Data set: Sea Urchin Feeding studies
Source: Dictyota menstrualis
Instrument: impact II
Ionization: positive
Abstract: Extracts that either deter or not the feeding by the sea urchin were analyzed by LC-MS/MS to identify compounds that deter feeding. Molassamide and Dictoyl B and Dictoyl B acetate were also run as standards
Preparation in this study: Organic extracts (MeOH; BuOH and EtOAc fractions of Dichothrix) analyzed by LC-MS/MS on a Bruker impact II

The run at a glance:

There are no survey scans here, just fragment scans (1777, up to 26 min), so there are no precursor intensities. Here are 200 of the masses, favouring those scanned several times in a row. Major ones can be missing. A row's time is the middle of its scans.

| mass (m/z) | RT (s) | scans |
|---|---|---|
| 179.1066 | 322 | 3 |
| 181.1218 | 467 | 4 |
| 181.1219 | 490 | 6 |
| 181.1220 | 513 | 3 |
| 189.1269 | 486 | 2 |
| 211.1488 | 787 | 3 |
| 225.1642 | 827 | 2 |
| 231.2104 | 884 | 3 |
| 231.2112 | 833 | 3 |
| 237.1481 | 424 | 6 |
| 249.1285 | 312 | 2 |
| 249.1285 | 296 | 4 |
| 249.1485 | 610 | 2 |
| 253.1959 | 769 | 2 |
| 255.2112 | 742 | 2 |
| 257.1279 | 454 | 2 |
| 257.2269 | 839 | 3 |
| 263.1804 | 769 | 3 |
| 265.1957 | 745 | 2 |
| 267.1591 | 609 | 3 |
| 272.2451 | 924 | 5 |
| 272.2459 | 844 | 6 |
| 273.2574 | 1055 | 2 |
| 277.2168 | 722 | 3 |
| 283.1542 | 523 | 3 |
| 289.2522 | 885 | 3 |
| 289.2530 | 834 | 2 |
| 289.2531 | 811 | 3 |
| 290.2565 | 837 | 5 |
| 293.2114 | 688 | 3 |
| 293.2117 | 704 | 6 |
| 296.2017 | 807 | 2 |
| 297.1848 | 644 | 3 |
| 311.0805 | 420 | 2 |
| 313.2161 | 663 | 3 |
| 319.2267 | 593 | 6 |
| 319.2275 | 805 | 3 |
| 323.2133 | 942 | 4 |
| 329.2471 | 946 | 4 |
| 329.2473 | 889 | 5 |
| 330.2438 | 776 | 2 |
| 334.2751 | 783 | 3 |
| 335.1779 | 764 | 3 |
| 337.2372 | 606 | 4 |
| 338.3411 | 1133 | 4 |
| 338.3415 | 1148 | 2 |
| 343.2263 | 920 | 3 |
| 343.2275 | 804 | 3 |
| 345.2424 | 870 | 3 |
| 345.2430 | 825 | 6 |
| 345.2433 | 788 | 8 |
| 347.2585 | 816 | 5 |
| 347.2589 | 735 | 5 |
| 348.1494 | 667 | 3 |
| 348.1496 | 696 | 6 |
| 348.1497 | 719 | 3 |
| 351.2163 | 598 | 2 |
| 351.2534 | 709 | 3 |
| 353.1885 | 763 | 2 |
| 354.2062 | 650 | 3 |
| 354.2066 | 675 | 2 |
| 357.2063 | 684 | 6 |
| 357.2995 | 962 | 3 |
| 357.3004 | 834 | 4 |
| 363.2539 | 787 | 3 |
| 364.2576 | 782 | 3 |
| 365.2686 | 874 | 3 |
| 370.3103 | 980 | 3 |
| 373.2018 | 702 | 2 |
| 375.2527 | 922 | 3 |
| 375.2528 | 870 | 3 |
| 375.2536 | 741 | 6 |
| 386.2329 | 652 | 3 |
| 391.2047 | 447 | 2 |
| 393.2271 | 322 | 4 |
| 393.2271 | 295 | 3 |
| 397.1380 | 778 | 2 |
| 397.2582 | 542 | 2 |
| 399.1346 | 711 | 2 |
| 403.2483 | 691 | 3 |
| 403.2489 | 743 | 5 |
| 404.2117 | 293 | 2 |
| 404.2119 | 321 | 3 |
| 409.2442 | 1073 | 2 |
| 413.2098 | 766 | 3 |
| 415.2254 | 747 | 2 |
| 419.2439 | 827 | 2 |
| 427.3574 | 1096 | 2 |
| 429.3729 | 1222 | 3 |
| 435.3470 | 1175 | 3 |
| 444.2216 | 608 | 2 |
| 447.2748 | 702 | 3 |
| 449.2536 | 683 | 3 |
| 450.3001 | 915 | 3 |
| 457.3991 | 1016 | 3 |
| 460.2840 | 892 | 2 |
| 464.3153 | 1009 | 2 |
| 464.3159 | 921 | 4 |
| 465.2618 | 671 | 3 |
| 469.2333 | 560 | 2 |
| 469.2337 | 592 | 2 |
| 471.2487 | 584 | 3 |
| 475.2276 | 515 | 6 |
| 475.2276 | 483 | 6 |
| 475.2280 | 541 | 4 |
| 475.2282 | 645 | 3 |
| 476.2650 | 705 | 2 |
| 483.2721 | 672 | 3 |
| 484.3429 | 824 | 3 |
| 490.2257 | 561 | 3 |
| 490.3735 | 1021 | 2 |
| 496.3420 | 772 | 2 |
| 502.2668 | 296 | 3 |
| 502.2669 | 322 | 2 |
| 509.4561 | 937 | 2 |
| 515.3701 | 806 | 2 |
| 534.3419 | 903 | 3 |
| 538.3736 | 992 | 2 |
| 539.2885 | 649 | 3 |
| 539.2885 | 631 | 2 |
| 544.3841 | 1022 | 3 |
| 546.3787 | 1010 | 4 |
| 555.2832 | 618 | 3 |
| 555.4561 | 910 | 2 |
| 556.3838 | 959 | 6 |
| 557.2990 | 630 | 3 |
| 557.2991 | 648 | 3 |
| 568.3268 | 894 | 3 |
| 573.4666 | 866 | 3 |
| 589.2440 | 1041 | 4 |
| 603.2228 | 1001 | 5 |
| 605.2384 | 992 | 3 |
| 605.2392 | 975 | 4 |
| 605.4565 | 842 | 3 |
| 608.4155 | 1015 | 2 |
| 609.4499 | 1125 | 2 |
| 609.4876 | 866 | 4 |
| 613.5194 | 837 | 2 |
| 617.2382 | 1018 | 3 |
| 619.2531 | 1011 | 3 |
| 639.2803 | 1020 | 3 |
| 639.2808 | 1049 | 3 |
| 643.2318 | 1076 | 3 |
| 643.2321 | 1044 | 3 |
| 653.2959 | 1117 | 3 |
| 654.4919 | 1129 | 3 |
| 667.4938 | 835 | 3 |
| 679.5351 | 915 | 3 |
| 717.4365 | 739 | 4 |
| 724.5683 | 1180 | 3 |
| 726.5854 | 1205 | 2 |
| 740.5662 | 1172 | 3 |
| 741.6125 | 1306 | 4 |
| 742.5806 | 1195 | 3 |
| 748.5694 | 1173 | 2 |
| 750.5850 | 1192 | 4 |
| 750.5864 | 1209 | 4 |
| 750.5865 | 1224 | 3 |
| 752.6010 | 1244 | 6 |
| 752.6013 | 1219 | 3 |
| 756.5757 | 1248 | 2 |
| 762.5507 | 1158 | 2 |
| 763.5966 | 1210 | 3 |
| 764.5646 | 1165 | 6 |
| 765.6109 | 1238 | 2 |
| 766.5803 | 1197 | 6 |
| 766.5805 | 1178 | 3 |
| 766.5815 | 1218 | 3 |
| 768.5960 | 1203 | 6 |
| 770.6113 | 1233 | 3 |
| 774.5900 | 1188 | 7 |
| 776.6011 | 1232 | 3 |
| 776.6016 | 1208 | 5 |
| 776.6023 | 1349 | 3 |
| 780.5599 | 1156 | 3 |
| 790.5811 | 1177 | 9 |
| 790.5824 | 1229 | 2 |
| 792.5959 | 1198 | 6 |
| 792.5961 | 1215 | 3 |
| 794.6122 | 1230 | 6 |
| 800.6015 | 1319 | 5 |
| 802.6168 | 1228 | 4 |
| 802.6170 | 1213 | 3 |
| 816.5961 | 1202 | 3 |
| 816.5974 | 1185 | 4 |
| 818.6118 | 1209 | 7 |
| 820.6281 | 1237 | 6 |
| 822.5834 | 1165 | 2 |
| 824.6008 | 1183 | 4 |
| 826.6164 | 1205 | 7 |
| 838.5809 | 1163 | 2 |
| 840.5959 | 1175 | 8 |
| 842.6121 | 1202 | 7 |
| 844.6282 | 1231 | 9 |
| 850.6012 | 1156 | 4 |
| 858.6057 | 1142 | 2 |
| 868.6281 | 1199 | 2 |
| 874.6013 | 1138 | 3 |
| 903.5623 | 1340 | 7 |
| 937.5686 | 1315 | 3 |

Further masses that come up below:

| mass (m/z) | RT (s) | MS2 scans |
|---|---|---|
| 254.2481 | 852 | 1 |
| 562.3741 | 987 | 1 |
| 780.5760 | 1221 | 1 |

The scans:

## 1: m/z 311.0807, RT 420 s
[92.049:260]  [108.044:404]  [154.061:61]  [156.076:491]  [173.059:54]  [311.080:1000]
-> C12H14N4O4S, seen as [M+H]+. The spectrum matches Sulfadimethoxine, COc1cc(NS(=O)(=O)c2ccc(N)cc2)nc(OC)n1 (MSI level 2). Class: Benzene and substituted derivatives.
Annotated peaks: 92.049 C6H6N+ (*c1ccc(N)cc1); 108.044 C6H6NO+; 154.061 C6H8N3O2+ (*Nc1cc(OC)nc(OC)n1); 156.076 C6H10N3O2+ (*Nc1cc(OC)nc(OC)n1); 311.080 precursor

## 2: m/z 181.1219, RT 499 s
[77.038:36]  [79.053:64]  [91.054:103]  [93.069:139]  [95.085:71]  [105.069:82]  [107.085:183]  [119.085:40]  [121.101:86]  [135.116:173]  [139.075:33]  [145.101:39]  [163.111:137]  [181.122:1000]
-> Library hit: Dihydroactinidiolide; C11H16O2; [M+H]+; CC1(C)CCCC2(C)OC(=O)C=C12. Stereochemistry is not determined. (Benzofurans).
Annotated peaks: 79.053 C6H7+; 91.054 C7H7+ (loss of C4H10O2); 93.069 C7H9+ (loss of C4H8O2); 95.085 C7H11+ (loss of C4H6O2); 105.069 C8H9+ (loss of C3H8O2); 107.085 C8H11+ (loss of C3H6O2); 119.085 C9H11+ (loss of C2H6O2); 135.116 C10H15+ (loss of CH2O2); 139.075 C8H11O2+ (loss of C3H6); 163.111 C11H15O+ (loss of H2O); 181.122 precursor

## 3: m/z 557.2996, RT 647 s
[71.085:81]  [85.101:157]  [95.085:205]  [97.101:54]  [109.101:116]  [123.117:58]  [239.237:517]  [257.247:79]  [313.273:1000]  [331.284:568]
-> Tentatively the lipid SQMG 16:0 (C25H48O11S, [M+H]+). Estimated probability 0.63.
Annotated peaks: 71.085 C5H11+; 85.101 C6H13+; 95.085 C7H11+; 97.101 C7H13+; 109.101 C8H13+; 123.117 C9H15+; 239.237 C16H31O+; 257.247 C16H33O2+; 313.273 C19H37O3+; 331.284 C19H39O4+

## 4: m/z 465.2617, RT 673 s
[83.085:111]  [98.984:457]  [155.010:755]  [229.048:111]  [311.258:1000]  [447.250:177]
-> Tentatively the lipid LPG 16:1 (C22H43O9P, [M+H-H2O]+). Estimated probability 0.59.
Annotated peaks: 83.085 C6H11+; 98.984 H4O4P+; 155.010 C3H8O5P+; 229.048 C6H14O7P+; 311.258 C19H35O3+; 447.250 C22H40O7P+ (loss of H2O)

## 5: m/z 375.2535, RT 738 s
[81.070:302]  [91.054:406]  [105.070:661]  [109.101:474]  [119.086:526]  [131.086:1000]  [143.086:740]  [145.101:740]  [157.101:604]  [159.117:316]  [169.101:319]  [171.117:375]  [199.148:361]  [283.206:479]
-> Likely formula C23H34O4 ([M+H]+, ion C23H35O4+). Estimated probability 0.78.
Annotated peaks: 81.070 C6H9+; 91.054 C7H7+; 105.070 C8H9+; 109.101 C8H13+; 119.086 C9H11+; 143.086 C11H11+; 199.148 C15H19+; 283.206 C20H27O+ (loss of C3H8O3)

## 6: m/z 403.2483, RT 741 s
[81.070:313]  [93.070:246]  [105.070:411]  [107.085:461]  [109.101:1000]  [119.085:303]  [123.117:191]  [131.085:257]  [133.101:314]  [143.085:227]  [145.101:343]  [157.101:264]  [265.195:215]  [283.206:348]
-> Likely formula C24H34O5 ([M+H]+, ion C24H35O5+). Estimated probability 0.84.
Annotated peaks: 81.070 C6H9+; 93.070 C7H9+; 105.070 C8H9+; 107.085 C8H11+; 109.101 C8H13+; 119.085 C9H11+; 123.117 C9H15+; 143.085 C11H11+; 265.195 C20H25+; 283.206 C20H27O+

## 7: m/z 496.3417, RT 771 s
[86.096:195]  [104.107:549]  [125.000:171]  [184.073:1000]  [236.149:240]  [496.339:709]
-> Lipid: LPC 16:0 (C24H50NO7P, [M+H]+).
Annotated peaks: 86.096 C5H12N+; 104.107 C5H14NO+; 125.000 C2H6O4P+; 184.073 C5H15NO4P+; 496.339 precursor

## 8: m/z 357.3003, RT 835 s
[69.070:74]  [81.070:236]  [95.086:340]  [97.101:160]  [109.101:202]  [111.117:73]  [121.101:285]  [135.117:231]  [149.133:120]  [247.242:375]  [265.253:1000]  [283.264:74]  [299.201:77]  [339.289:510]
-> [M+H]+ of MG 18:1, C21H40O4; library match, given at the level the spectrum supports. (monoacylglycerol).
Annotated peaks: 81.070 C6H9+; 95.086 C7H11+; 97.101 C7H13+; 109.101 C8H13+; 111.117 C8H15+; 135.117 C10H15+; 149.133 C11H17+; 247.242 C18H31+; 265.253 C18H33O+ (loss of C3H8O3); 283.264 C18H35O2+ (loss of C3H6O2); 339.289 C21H39O3+ (loss of H2O)

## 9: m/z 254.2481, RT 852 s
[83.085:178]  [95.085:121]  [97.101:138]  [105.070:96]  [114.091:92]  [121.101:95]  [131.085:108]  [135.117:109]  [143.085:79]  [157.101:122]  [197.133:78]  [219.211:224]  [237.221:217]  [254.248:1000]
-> Likely the lipid FA 16:1 amide (C16H31NO, [M+H]+). Estimated probability 0.72.
Annotated peaks: 83.085 C6H11+; 95.085 C7H11+; 97.101 C7H13+; 105.070 C8H9+; 114.091 C6H12NO+; 135.117 C10H15+; 219.211 C16H27+ (loss of H2O + NH3); 237.221 C16H29O+ (loss of NH3); 254.248 precursor

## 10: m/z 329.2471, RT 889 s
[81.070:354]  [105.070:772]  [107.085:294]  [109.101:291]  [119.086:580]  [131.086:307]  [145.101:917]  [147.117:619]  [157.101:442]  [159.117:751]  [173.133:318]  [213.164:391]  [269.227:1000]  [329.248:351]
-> C22H32O2, [M+H]+: FA 22:6 or an isomer (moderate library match). The chain is known only by its carbons and double bonds. Compound class: fatty acid.
Annotated peaks: 81.070 C6H9+; 105.070 C8H9+; 107.085 C8H11+; 109.101 C8H13+; 119.086 C9H11+; 173.133 C13H17+; 269.227 C20H29+ (loss of C2H4O2); 329.248 precursor

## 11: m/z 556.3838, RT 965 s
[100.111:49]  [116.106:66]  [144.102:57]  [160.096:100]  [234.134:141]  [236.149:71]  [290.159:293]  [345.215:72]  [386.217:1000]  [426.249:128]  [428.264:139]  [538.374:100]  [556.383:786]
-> Ion C30H54NO8+; neutral C30H53NO8, RDBE 5; structure open.
Annotated peaks: 100.111 C6H14N+; 116.106 C6H14NO+; 144.102 C7H14NO2+; 160.096 C7H14NO3+; 234.134 C10H20NO5+; 236.149 C10H22NO5+; 290.159 C13H24NO6+; 386.217 C19H32NO7+; 426.249 C22H36NO7+; 428.264 C22H38NO7+; 538.374 C30H52NO7+ (loss of H2O); 556.383 precursor

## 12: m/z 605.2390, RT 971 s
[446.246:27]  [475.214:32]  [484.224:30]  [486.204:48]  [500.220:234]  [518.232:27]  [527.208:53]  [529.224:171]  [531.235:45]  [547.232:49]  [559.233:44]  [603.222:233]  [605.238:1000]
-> Likely formula C35H32N4O6 ([M+H]+, ion C35H33N4O6+). Estimated probability 0.78. Class: Tetrapyrroles and derivatives.
Annotated peaks: 500.220 C34H30NO3+; 518.232 C34H32NO4+ (loss of CHN3O2); 527.208 C33H27N4O3+ (loss of C2H6O3); 547.232 C33H31N4O4+ (loss of C2H2O2); 559.233 C34H31N4O4+ (loss of CH2O2); 605.238 precursor

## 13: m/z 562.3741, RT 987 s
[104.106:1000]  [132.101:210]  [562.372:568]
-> Likely LDGCC 22:6, CCC=CCC=CCC=CCC=CCC=CCC=CCCC(=O)OCC(O)COC(OCC[N+](C)(C)C)C(=O)[O-] or a close isomer (C32H51NO7, [M+H]+). Estimated probability 0.85. Class: Glycerolipids.
Annotated peaks: 104.106 C5H14NO+; 132.101 C6H14NO2+; 562.372 precursor
Possible structures for C32H51NO7 [M+H]+ (probability): 0.33 LDGCC 22:6, CCC=CCC=CCC=CCC=CCC=CCC=CCCC(=O)OCC(O)COC(OCC[N+](C)(C)C)C(=O)[O-]; 0.03 CCC=CCC=CCC=CCC=CCC=CCC=CCCC(=O)OC(CO)COC(OCC[N+](C)(C)C)C(=O)[O-] (in silico); 0.64 something else

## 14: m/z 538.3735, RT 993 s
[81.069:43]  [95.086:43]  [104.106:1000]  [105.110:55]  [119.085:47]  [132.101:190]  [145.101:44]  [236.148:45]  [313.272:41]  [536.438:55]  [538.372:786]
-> Likely LDGCC 20:4, CCC=CCC=CCC=CCC=CCCCCCCC(=O)OCC(O)COC(OCC[N+](C)(C)C)C(=O)[O-] or a close isomer (C30H51NO7, [M+H]+). Estimated probability 0.80.
Annotated peaks: 81.069 C6H9+; 95.086 C7H11+; 104.106 C5H14NO+; 119.085 C9H11+; 132.101 C6H14NO2+; 236.148 C10H22NO5+; 313.272 C19H37O3+; 538.372 precursor
Possible structures for C30H51NO7 [M+H]+ (probability): 0.35 LDGCC 20:4, CCC=CCC=CCC=CCC=CCCCCCCC(=O)OCC(O)COC(OCC[N+](C)(C)C)C(=O)[O-]; 0.65 something else

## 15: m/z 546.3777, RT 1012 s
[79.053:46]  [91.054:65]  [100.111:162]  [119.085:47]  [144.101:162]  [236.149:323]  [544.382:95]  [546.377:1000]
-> LDGTS 22:6, C32H51NO6, [M+H]+; lyso-DGTS or lyso-DGTA betaine lipid by its class-specific fragments. Double-bond position and branching are not determined.
Annotated peaks: 91.054 C7H7+; 100.111 C6H14N+; 119.085 C9H11+; 144.101 C7H14NO2+; 236.149 C10H22NO5+; 546.377 precursor

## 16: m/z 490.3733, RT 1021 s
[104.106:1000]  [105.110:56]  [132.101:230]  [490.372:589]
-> Tentatively LDGCC 16:0, CCCCCCCCCCCCCCCC(=O)OCC(O)COC(OCC[N+](C)(C)C)C(=O)[O-] or a related isomer (C26H51NO7, [M+H]+). Estimated probability 0.54.
Annotated peaks: 104.106 C5H14NO+; 132.101 C6H14NO2+; 490.372 precursor
Possible structures for C26H51NO7 [M+H]+ (probability): 0.42 LDGCC 16:0, CCCCCCCCCCCCCCCC(=O)OCC(O)COC(OCC[N+](C)(C)C)C(=O)[O-]; 0.58 something else

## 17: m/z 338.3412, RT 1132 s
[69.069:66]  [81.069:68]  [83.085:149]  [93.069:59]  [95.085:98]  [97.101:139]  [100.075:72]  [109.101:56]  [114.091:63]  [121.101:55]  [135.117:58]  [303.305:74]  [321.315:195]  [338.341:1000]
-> Tentative: FA 22:1 amide (C22H43NO, [M+H]+). Double-bond position and branching are not determined. Class: fatty acid amide.
Annotated peaks: 69.069 C5H9+; 81.069 C6H9+; 83.085 C6H11+; 93.069 C7H9+; 95.085 C7H11+; 97.101 C7H13+; 100.075 C5H10NO+; 109.101 C8H13+; 114.091 C6H12NO+; 135.117 C10H15+; 303.305 C22H39+ (loss of H2O + NH3); 321.315 C22H41O+ (loss of NH3); 338.341 precursor

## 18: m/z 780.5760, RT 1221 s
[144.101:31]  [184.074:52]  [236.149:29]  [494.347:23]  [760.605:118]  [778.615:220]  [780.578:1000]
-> Fragments are those of a DGTS or DGTA betaine lipid. Mass fits DGTS 38:8, C48H77NO7, as [M+H]+. Only the total of carbons and double bonds is known.
Annotated peaks: 144.101 C7H14NO2+; 236.149 C10H22NO5+; 494.347 C28H48NO6+; 780.578 precursor

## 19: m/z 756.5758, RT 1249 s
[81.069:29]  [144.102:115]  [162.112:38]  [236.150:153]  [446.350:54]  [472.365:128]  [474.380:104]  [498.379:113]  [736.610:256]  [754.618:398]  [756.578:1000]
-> Fragments are those of a DGTS or DGTA betaine lipid. Mass fits DGTS 36:6, C46H77NO7, as [M+H]+. Only the total of carbons and double bonds is known.
Annotated peaks: 81.069 C6H9+; 144.102 C7H14NO2+; 162.112 C7H16NO3+; 236.150 C10H22NO5+; 474.380 C26H52NO6+; 498.379 C28H52NO6+; 756.578 precursor

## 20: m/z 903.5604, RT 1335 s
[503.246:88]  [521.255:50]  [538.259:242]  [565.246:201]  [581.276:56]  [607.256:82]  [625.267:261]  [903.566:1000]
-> Tentatively C=Cc1c(C)c2cc3nc(c4c5nc(cc6[nH]c(cc1[nH]2)c(C)c6CC)C(C)=C5C(=O)OC4(O)C(=O)OC)C(CCC(=O)OCC=C(C)CCCC(C)CCCC(C)CCCC(C)C)C3C or a related isomer (C55H74N4O7, [M+H]+). Estimated probability 0.63. Class: Tetrapyrroles and derivatives.
Annotated peaks: 503.246 C34H33NO3+•; 538.259 C34H36NO5+; 565.246 C33H33N4O5+; 581.276 C34H37N4O5+; 607.256 C35H35N4O6+; 625.267 C35H37N4O7+; 903.566 precursor

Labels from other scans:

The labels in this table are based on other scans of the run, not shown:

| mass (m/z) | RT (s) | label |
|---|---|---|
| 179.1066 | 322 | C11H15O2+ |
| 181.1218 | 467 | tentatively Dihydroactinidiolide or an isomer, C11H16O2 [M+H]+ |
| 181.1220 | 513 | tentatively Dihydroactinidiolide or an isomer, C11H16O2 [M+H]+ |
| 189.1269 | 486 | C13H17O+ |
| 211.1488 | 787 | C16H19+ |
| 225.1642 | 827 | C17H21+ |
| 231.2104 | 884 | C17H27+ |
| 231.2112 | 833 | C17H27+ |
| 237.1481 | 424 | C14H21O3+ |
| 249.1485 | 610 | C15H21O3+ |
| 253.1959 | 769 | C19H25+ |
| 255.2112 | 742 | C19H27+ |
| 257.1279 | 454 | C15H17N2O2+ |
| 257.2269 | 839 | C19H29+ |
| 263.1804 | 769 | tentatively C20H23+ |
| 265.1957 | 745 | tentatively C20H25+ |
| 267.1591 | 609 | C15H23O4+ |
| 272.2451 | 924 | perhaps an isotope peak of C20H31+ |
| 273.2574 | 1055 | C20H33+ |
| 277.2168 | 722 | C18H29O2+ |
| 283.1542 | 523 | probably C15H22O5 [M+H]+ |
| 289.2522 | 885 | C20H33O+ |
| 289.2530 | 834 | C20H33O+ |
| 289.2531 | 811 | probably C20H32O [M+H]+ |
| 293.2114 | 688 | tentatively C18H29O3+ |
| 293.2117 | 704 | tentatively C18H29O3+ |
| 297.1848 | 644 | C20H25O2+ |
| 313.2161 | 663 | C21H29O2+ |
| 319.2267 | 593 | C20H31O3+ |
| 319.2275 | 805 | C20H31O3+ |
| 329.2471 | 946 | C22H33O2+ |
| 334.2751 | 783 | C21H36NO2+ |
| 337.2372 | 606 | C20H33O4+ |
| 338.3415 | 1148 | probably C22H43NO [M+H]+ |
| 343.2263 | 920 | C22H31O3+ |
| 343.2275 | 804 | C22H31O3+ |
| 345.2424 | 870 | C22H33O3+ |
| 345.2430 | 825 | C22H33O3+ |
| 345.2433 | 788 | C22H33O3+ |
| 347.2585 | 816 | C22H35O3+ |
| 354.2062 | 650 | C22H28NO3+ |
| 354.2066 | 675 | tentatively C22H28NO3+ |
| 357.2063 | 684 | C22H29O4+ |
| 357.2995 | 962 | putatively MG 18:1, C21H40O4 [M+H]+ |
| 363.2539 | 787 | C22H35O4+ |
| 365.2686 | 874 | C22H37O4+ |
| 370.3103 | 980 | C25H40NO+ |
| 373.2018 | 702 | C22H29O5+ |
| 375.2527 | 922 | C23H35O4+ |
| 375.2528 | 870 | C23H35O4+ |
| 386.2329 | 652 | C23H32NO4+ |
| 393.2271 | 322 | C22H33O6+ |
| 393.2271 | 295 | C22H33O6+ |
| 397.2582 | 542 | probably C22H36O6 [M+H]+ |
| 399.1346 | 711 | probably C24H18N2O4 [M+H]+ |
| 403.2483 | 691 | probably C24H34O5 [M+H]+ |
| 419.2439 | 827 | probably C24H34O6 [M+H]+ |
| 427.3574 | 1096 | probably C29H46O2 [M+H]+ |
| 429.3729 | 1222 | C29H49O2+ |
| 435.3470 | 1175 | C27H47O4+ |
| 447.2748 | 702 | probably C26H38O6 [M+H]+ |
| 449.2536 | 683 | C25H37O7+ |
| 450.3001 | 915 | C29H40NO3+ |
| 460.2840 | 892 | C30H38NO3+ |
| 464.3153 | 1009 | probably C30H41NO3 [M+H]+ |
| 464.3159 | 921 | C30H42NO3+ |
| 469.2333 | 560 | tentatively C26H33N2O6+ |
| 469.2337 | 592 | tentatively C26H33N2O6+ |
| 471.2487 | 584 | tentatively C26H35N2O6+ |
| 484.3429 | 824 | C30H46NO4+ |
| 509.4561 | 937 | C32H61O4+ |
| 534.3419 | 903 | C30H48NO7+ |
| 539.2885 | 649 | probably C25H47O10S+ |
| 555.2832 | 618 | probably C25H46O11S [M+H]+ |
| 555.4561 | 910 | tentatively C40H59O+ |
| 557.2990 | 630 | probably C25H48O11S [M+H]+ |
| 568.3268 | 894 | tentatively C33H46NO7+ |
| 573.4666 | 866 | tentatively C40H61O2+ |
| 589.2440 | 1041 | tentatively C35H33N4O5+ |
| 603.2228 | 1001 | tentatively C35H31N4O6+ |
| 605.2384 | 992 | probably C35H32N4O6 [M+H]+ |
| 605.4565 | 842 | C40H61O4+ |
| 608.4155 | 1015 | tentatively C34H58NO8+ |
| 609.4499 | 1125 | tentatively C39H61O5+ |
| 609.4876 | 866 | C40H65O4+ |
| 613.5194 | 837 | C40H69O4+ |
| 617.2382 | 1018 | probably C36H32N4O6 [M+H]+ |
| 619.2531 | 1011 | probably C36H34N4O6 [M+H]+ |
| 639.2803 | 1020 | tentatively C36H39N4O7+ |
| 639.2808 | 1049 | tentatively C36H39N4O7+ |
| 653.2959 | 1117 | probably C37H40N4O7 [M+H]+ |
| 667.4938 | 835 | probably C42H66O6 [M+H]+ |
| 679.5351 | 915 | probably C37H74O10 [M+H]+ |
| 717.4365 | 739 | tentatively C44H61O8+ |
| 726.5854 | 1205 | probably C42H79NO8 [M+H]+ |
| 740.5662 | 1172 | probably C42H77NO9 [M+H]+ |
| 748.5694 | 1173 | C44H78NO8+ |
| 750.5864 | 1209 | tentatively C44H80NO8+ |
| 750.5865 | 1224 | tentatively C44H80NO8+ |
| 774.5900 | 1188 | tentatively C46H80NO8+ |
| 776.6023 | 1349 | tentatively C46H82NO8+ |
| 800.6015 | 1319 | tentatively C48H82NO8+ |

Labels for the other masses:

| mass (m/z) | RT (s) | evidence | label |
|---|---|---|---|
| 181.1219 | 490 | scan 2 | putatively Dihydroactinidiolide, C11H16O2 [M+H]+ |
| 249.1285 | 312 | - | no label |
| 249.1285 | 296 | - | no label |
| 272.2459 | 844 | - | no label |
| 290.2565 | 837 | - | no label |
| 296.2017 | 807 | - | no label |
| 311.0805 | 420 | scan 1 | putatively Sulfadimethoxine, C12H14N4O4S [M+H]+, often an added standard |
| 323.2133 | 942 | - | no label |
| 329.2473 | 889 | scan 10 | tentatively FA 22:6 or an isomer, C22H32O2 [M+H]+ |
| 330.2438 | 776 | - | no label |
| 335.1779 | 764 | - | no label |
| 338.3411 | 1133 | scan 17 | tentatively FA 22:1 amide or an isomer, C22H43NO [M+H]+, usually a lab contaminant |
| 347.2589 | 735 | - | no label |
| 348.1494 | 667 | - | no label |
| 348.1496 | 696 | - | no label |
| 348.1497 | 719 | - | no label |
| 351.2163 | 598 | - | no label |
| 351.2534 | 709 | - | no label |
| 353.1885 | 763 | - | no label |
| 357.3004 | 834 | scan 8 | putatively MG 18:1, C21H40O4 [M+H]+ |
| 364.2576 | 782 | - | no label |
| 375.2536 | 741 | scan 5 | probably C23H34O4 [M+H]+ |
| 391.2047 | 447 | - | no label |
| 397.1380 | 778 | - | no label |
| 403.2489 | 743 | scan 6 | probably C24H34O5 [M+H]+ |
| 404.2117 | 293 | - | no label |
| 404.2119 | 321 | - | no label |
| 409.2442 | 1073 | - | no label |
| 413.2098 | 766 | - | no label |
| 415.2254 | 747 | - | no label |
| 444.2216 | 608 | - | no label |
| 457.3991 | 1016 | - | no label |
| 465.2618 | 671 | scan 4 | tentatively LPG 16:1, C22H43O9P [M+H-H2O]+ |
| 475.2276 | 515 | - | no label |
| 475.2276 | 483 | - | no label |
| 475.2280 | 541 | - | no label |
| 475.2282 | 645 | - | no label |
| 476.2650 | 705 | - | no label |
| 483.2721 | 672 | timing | probably [M+H]+ of the molecule that gives 465.2618 (tentatively LPG 16:1) |
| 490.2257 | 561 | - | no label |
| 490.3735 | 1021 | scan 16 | tentatively LDGCC 16:0 or an isomer, C26H51NO7 [M+H]+ |
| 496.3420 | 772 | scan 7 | LPC 16:0, C24H50NO7P [M+H]+ |
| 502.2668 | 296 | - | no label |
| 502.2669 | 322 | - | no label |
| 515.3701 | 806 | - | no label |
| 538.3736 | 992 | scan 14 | likely LDGCC 20:4 or an isomer, C30H51NO7 [M+H]+ |
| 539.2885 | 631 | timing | probably [M+H-H2O]+ of the molecule that gives 557.2990 (C25H48O11S) |
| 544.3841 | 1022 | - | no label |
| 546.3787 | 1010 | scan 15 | LDGTS 22:6, C32H51NO6 [M+H]+ |
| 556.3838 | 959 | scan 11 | C30H54NO8+ |
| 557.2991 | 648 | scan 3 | tentatively SQMG 16:0, C25H48O11S [M+H]+ |
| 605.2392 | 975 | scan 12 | probably C35H32N4O6 [M+H]+ |
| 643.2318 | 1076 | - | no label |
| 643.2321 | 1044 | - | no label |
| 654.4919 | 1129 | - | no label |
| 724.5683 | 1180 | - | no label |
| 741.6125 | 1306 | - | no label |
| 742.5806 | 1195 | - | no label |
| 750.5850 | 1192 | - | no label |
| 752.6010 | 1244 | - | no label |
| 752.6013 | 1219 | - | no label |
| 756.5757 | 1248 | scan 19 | DGTS 36:6, C46H77NO7 [M+H]+ |
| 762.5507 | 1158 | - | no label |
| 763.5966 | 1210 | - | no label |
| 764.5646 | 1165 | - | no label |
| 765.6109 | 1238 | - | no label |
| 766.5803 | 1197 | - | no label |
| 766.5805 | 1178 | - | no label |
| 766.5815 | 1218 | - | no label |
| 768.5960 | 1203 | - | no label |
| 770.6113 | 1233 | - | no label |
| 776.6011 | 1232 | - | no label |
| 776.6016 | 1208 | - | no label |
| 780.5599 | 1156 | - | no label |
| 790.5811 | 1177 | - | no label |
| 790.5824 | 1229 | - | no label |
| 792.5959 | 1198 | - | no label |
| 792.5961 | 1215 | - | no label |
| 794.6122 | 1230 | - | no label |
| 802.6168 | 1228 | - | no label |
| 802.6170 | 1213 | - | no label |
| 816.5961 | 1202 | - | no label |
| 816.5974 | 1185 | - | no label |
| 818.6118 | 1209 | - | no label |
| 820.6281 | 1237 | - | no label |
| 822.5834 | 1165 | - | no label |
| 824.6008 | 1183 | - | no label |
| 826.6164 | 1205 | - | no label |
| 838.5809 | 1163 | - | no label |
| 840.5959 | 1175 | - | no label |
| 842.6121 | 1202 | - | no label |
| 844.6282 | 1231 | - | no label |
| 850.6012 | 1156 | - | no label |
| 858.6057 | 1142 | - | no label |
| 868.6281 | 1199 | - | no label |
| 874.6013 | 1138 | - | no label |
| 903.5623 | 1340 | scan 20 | tentatively C=Cc1c(C)c2cc3nc(c4c5nc(cc6[nH]c(cc1[nH]2)c(C)c6CC)C(C)=C5C(=O)OC4(O)C(=O)OC)C(CCC(=O)OCC=C(C)CCCC(C)CCCC(C)CCCC(C)C)C3C or an isomer, C55H74N4O7 [M+H]+ |
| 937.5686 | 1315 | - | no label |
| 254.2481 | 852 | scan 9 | likely FA 16:1 amide, C16H31NO [M+H]+ |
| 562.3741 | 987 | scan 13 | likely LDGCC 22:6 or an isomer, C32H51NO7 [M+H]+ |
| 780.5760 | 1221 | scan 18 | DGTS 38:8, C48H77NO7 [M+H]+ |

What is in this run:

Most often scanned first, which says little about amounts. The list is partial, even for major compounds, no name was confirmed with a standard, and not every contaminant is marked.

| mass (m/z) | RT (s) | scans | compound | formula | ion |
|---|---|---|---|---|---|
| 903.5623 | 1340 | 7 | tentatively C=Cc1c(C)c2cc3nc(c4c5nc(cc6[nH]c(cc1[nH]2)c(C)c6CC)C(C)=C5C(=O)OC4(O)C(=O)OC)C(CCC(=O)OCC=C(C)CCCC(C)CCCC(C)CCCC(C)C)C3C or an isomer | C55H74N4O7 | [M+H]+ |
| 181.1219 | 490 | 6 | putatively Dihydroactinidiolide | C11H16O2 | [M+H]+ |
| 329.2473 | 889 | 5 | tentatively FA 22:6 or an isomer | C22H32O2 | [M+H]+ |
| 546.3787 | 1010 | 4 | LDGTS 22:6 | C32H51NO6 | [M+H]+ |
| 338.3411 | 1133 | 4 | tentatively FA 22:1 amide or an isomer, usually a lab contaminant | C22H43NO | [M+H]+ |
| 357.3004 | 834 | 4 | putatively MG 18:1 | C21H40O4 | [M+H]+ |
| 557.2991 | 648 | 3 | tentatively SQMG 16:0 | C25H48O11S | [M+H]+ |
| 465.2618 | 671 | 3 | tentatively LPG 16:1 | C22H43O9P | [M+H-H2O]+ |
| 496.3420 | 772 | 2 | LPC 16:0 | C24H50NO7P | [M+H]+ |
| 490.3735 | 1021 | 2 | tentatively LDGCC 16:0 or an isomer | C26H51NO7 | [M+H]+ |
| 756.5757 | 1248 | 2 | DGTS 36:6 | C46H77NO7 | [M+H]+ |
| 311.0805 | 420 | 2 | putatively Sulfadimethoxine, often an added standard | C12H14N4O4S | [M+H]+ |
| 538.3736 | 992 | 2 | likely LDGCC 20:4 or an isomer | C30H51NO7 | [M+H]+ |
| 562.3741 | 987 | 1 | likely LDGCC 22:6 or an isomer | C32H51NO7 | [M+H]+ |
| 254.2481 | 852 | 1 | likely FA 16:1 amide | C16H31NO | [M+H]+ |
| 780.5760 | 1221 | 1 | DGTS 38:8 | C48H77NO7 | [M+H]+ |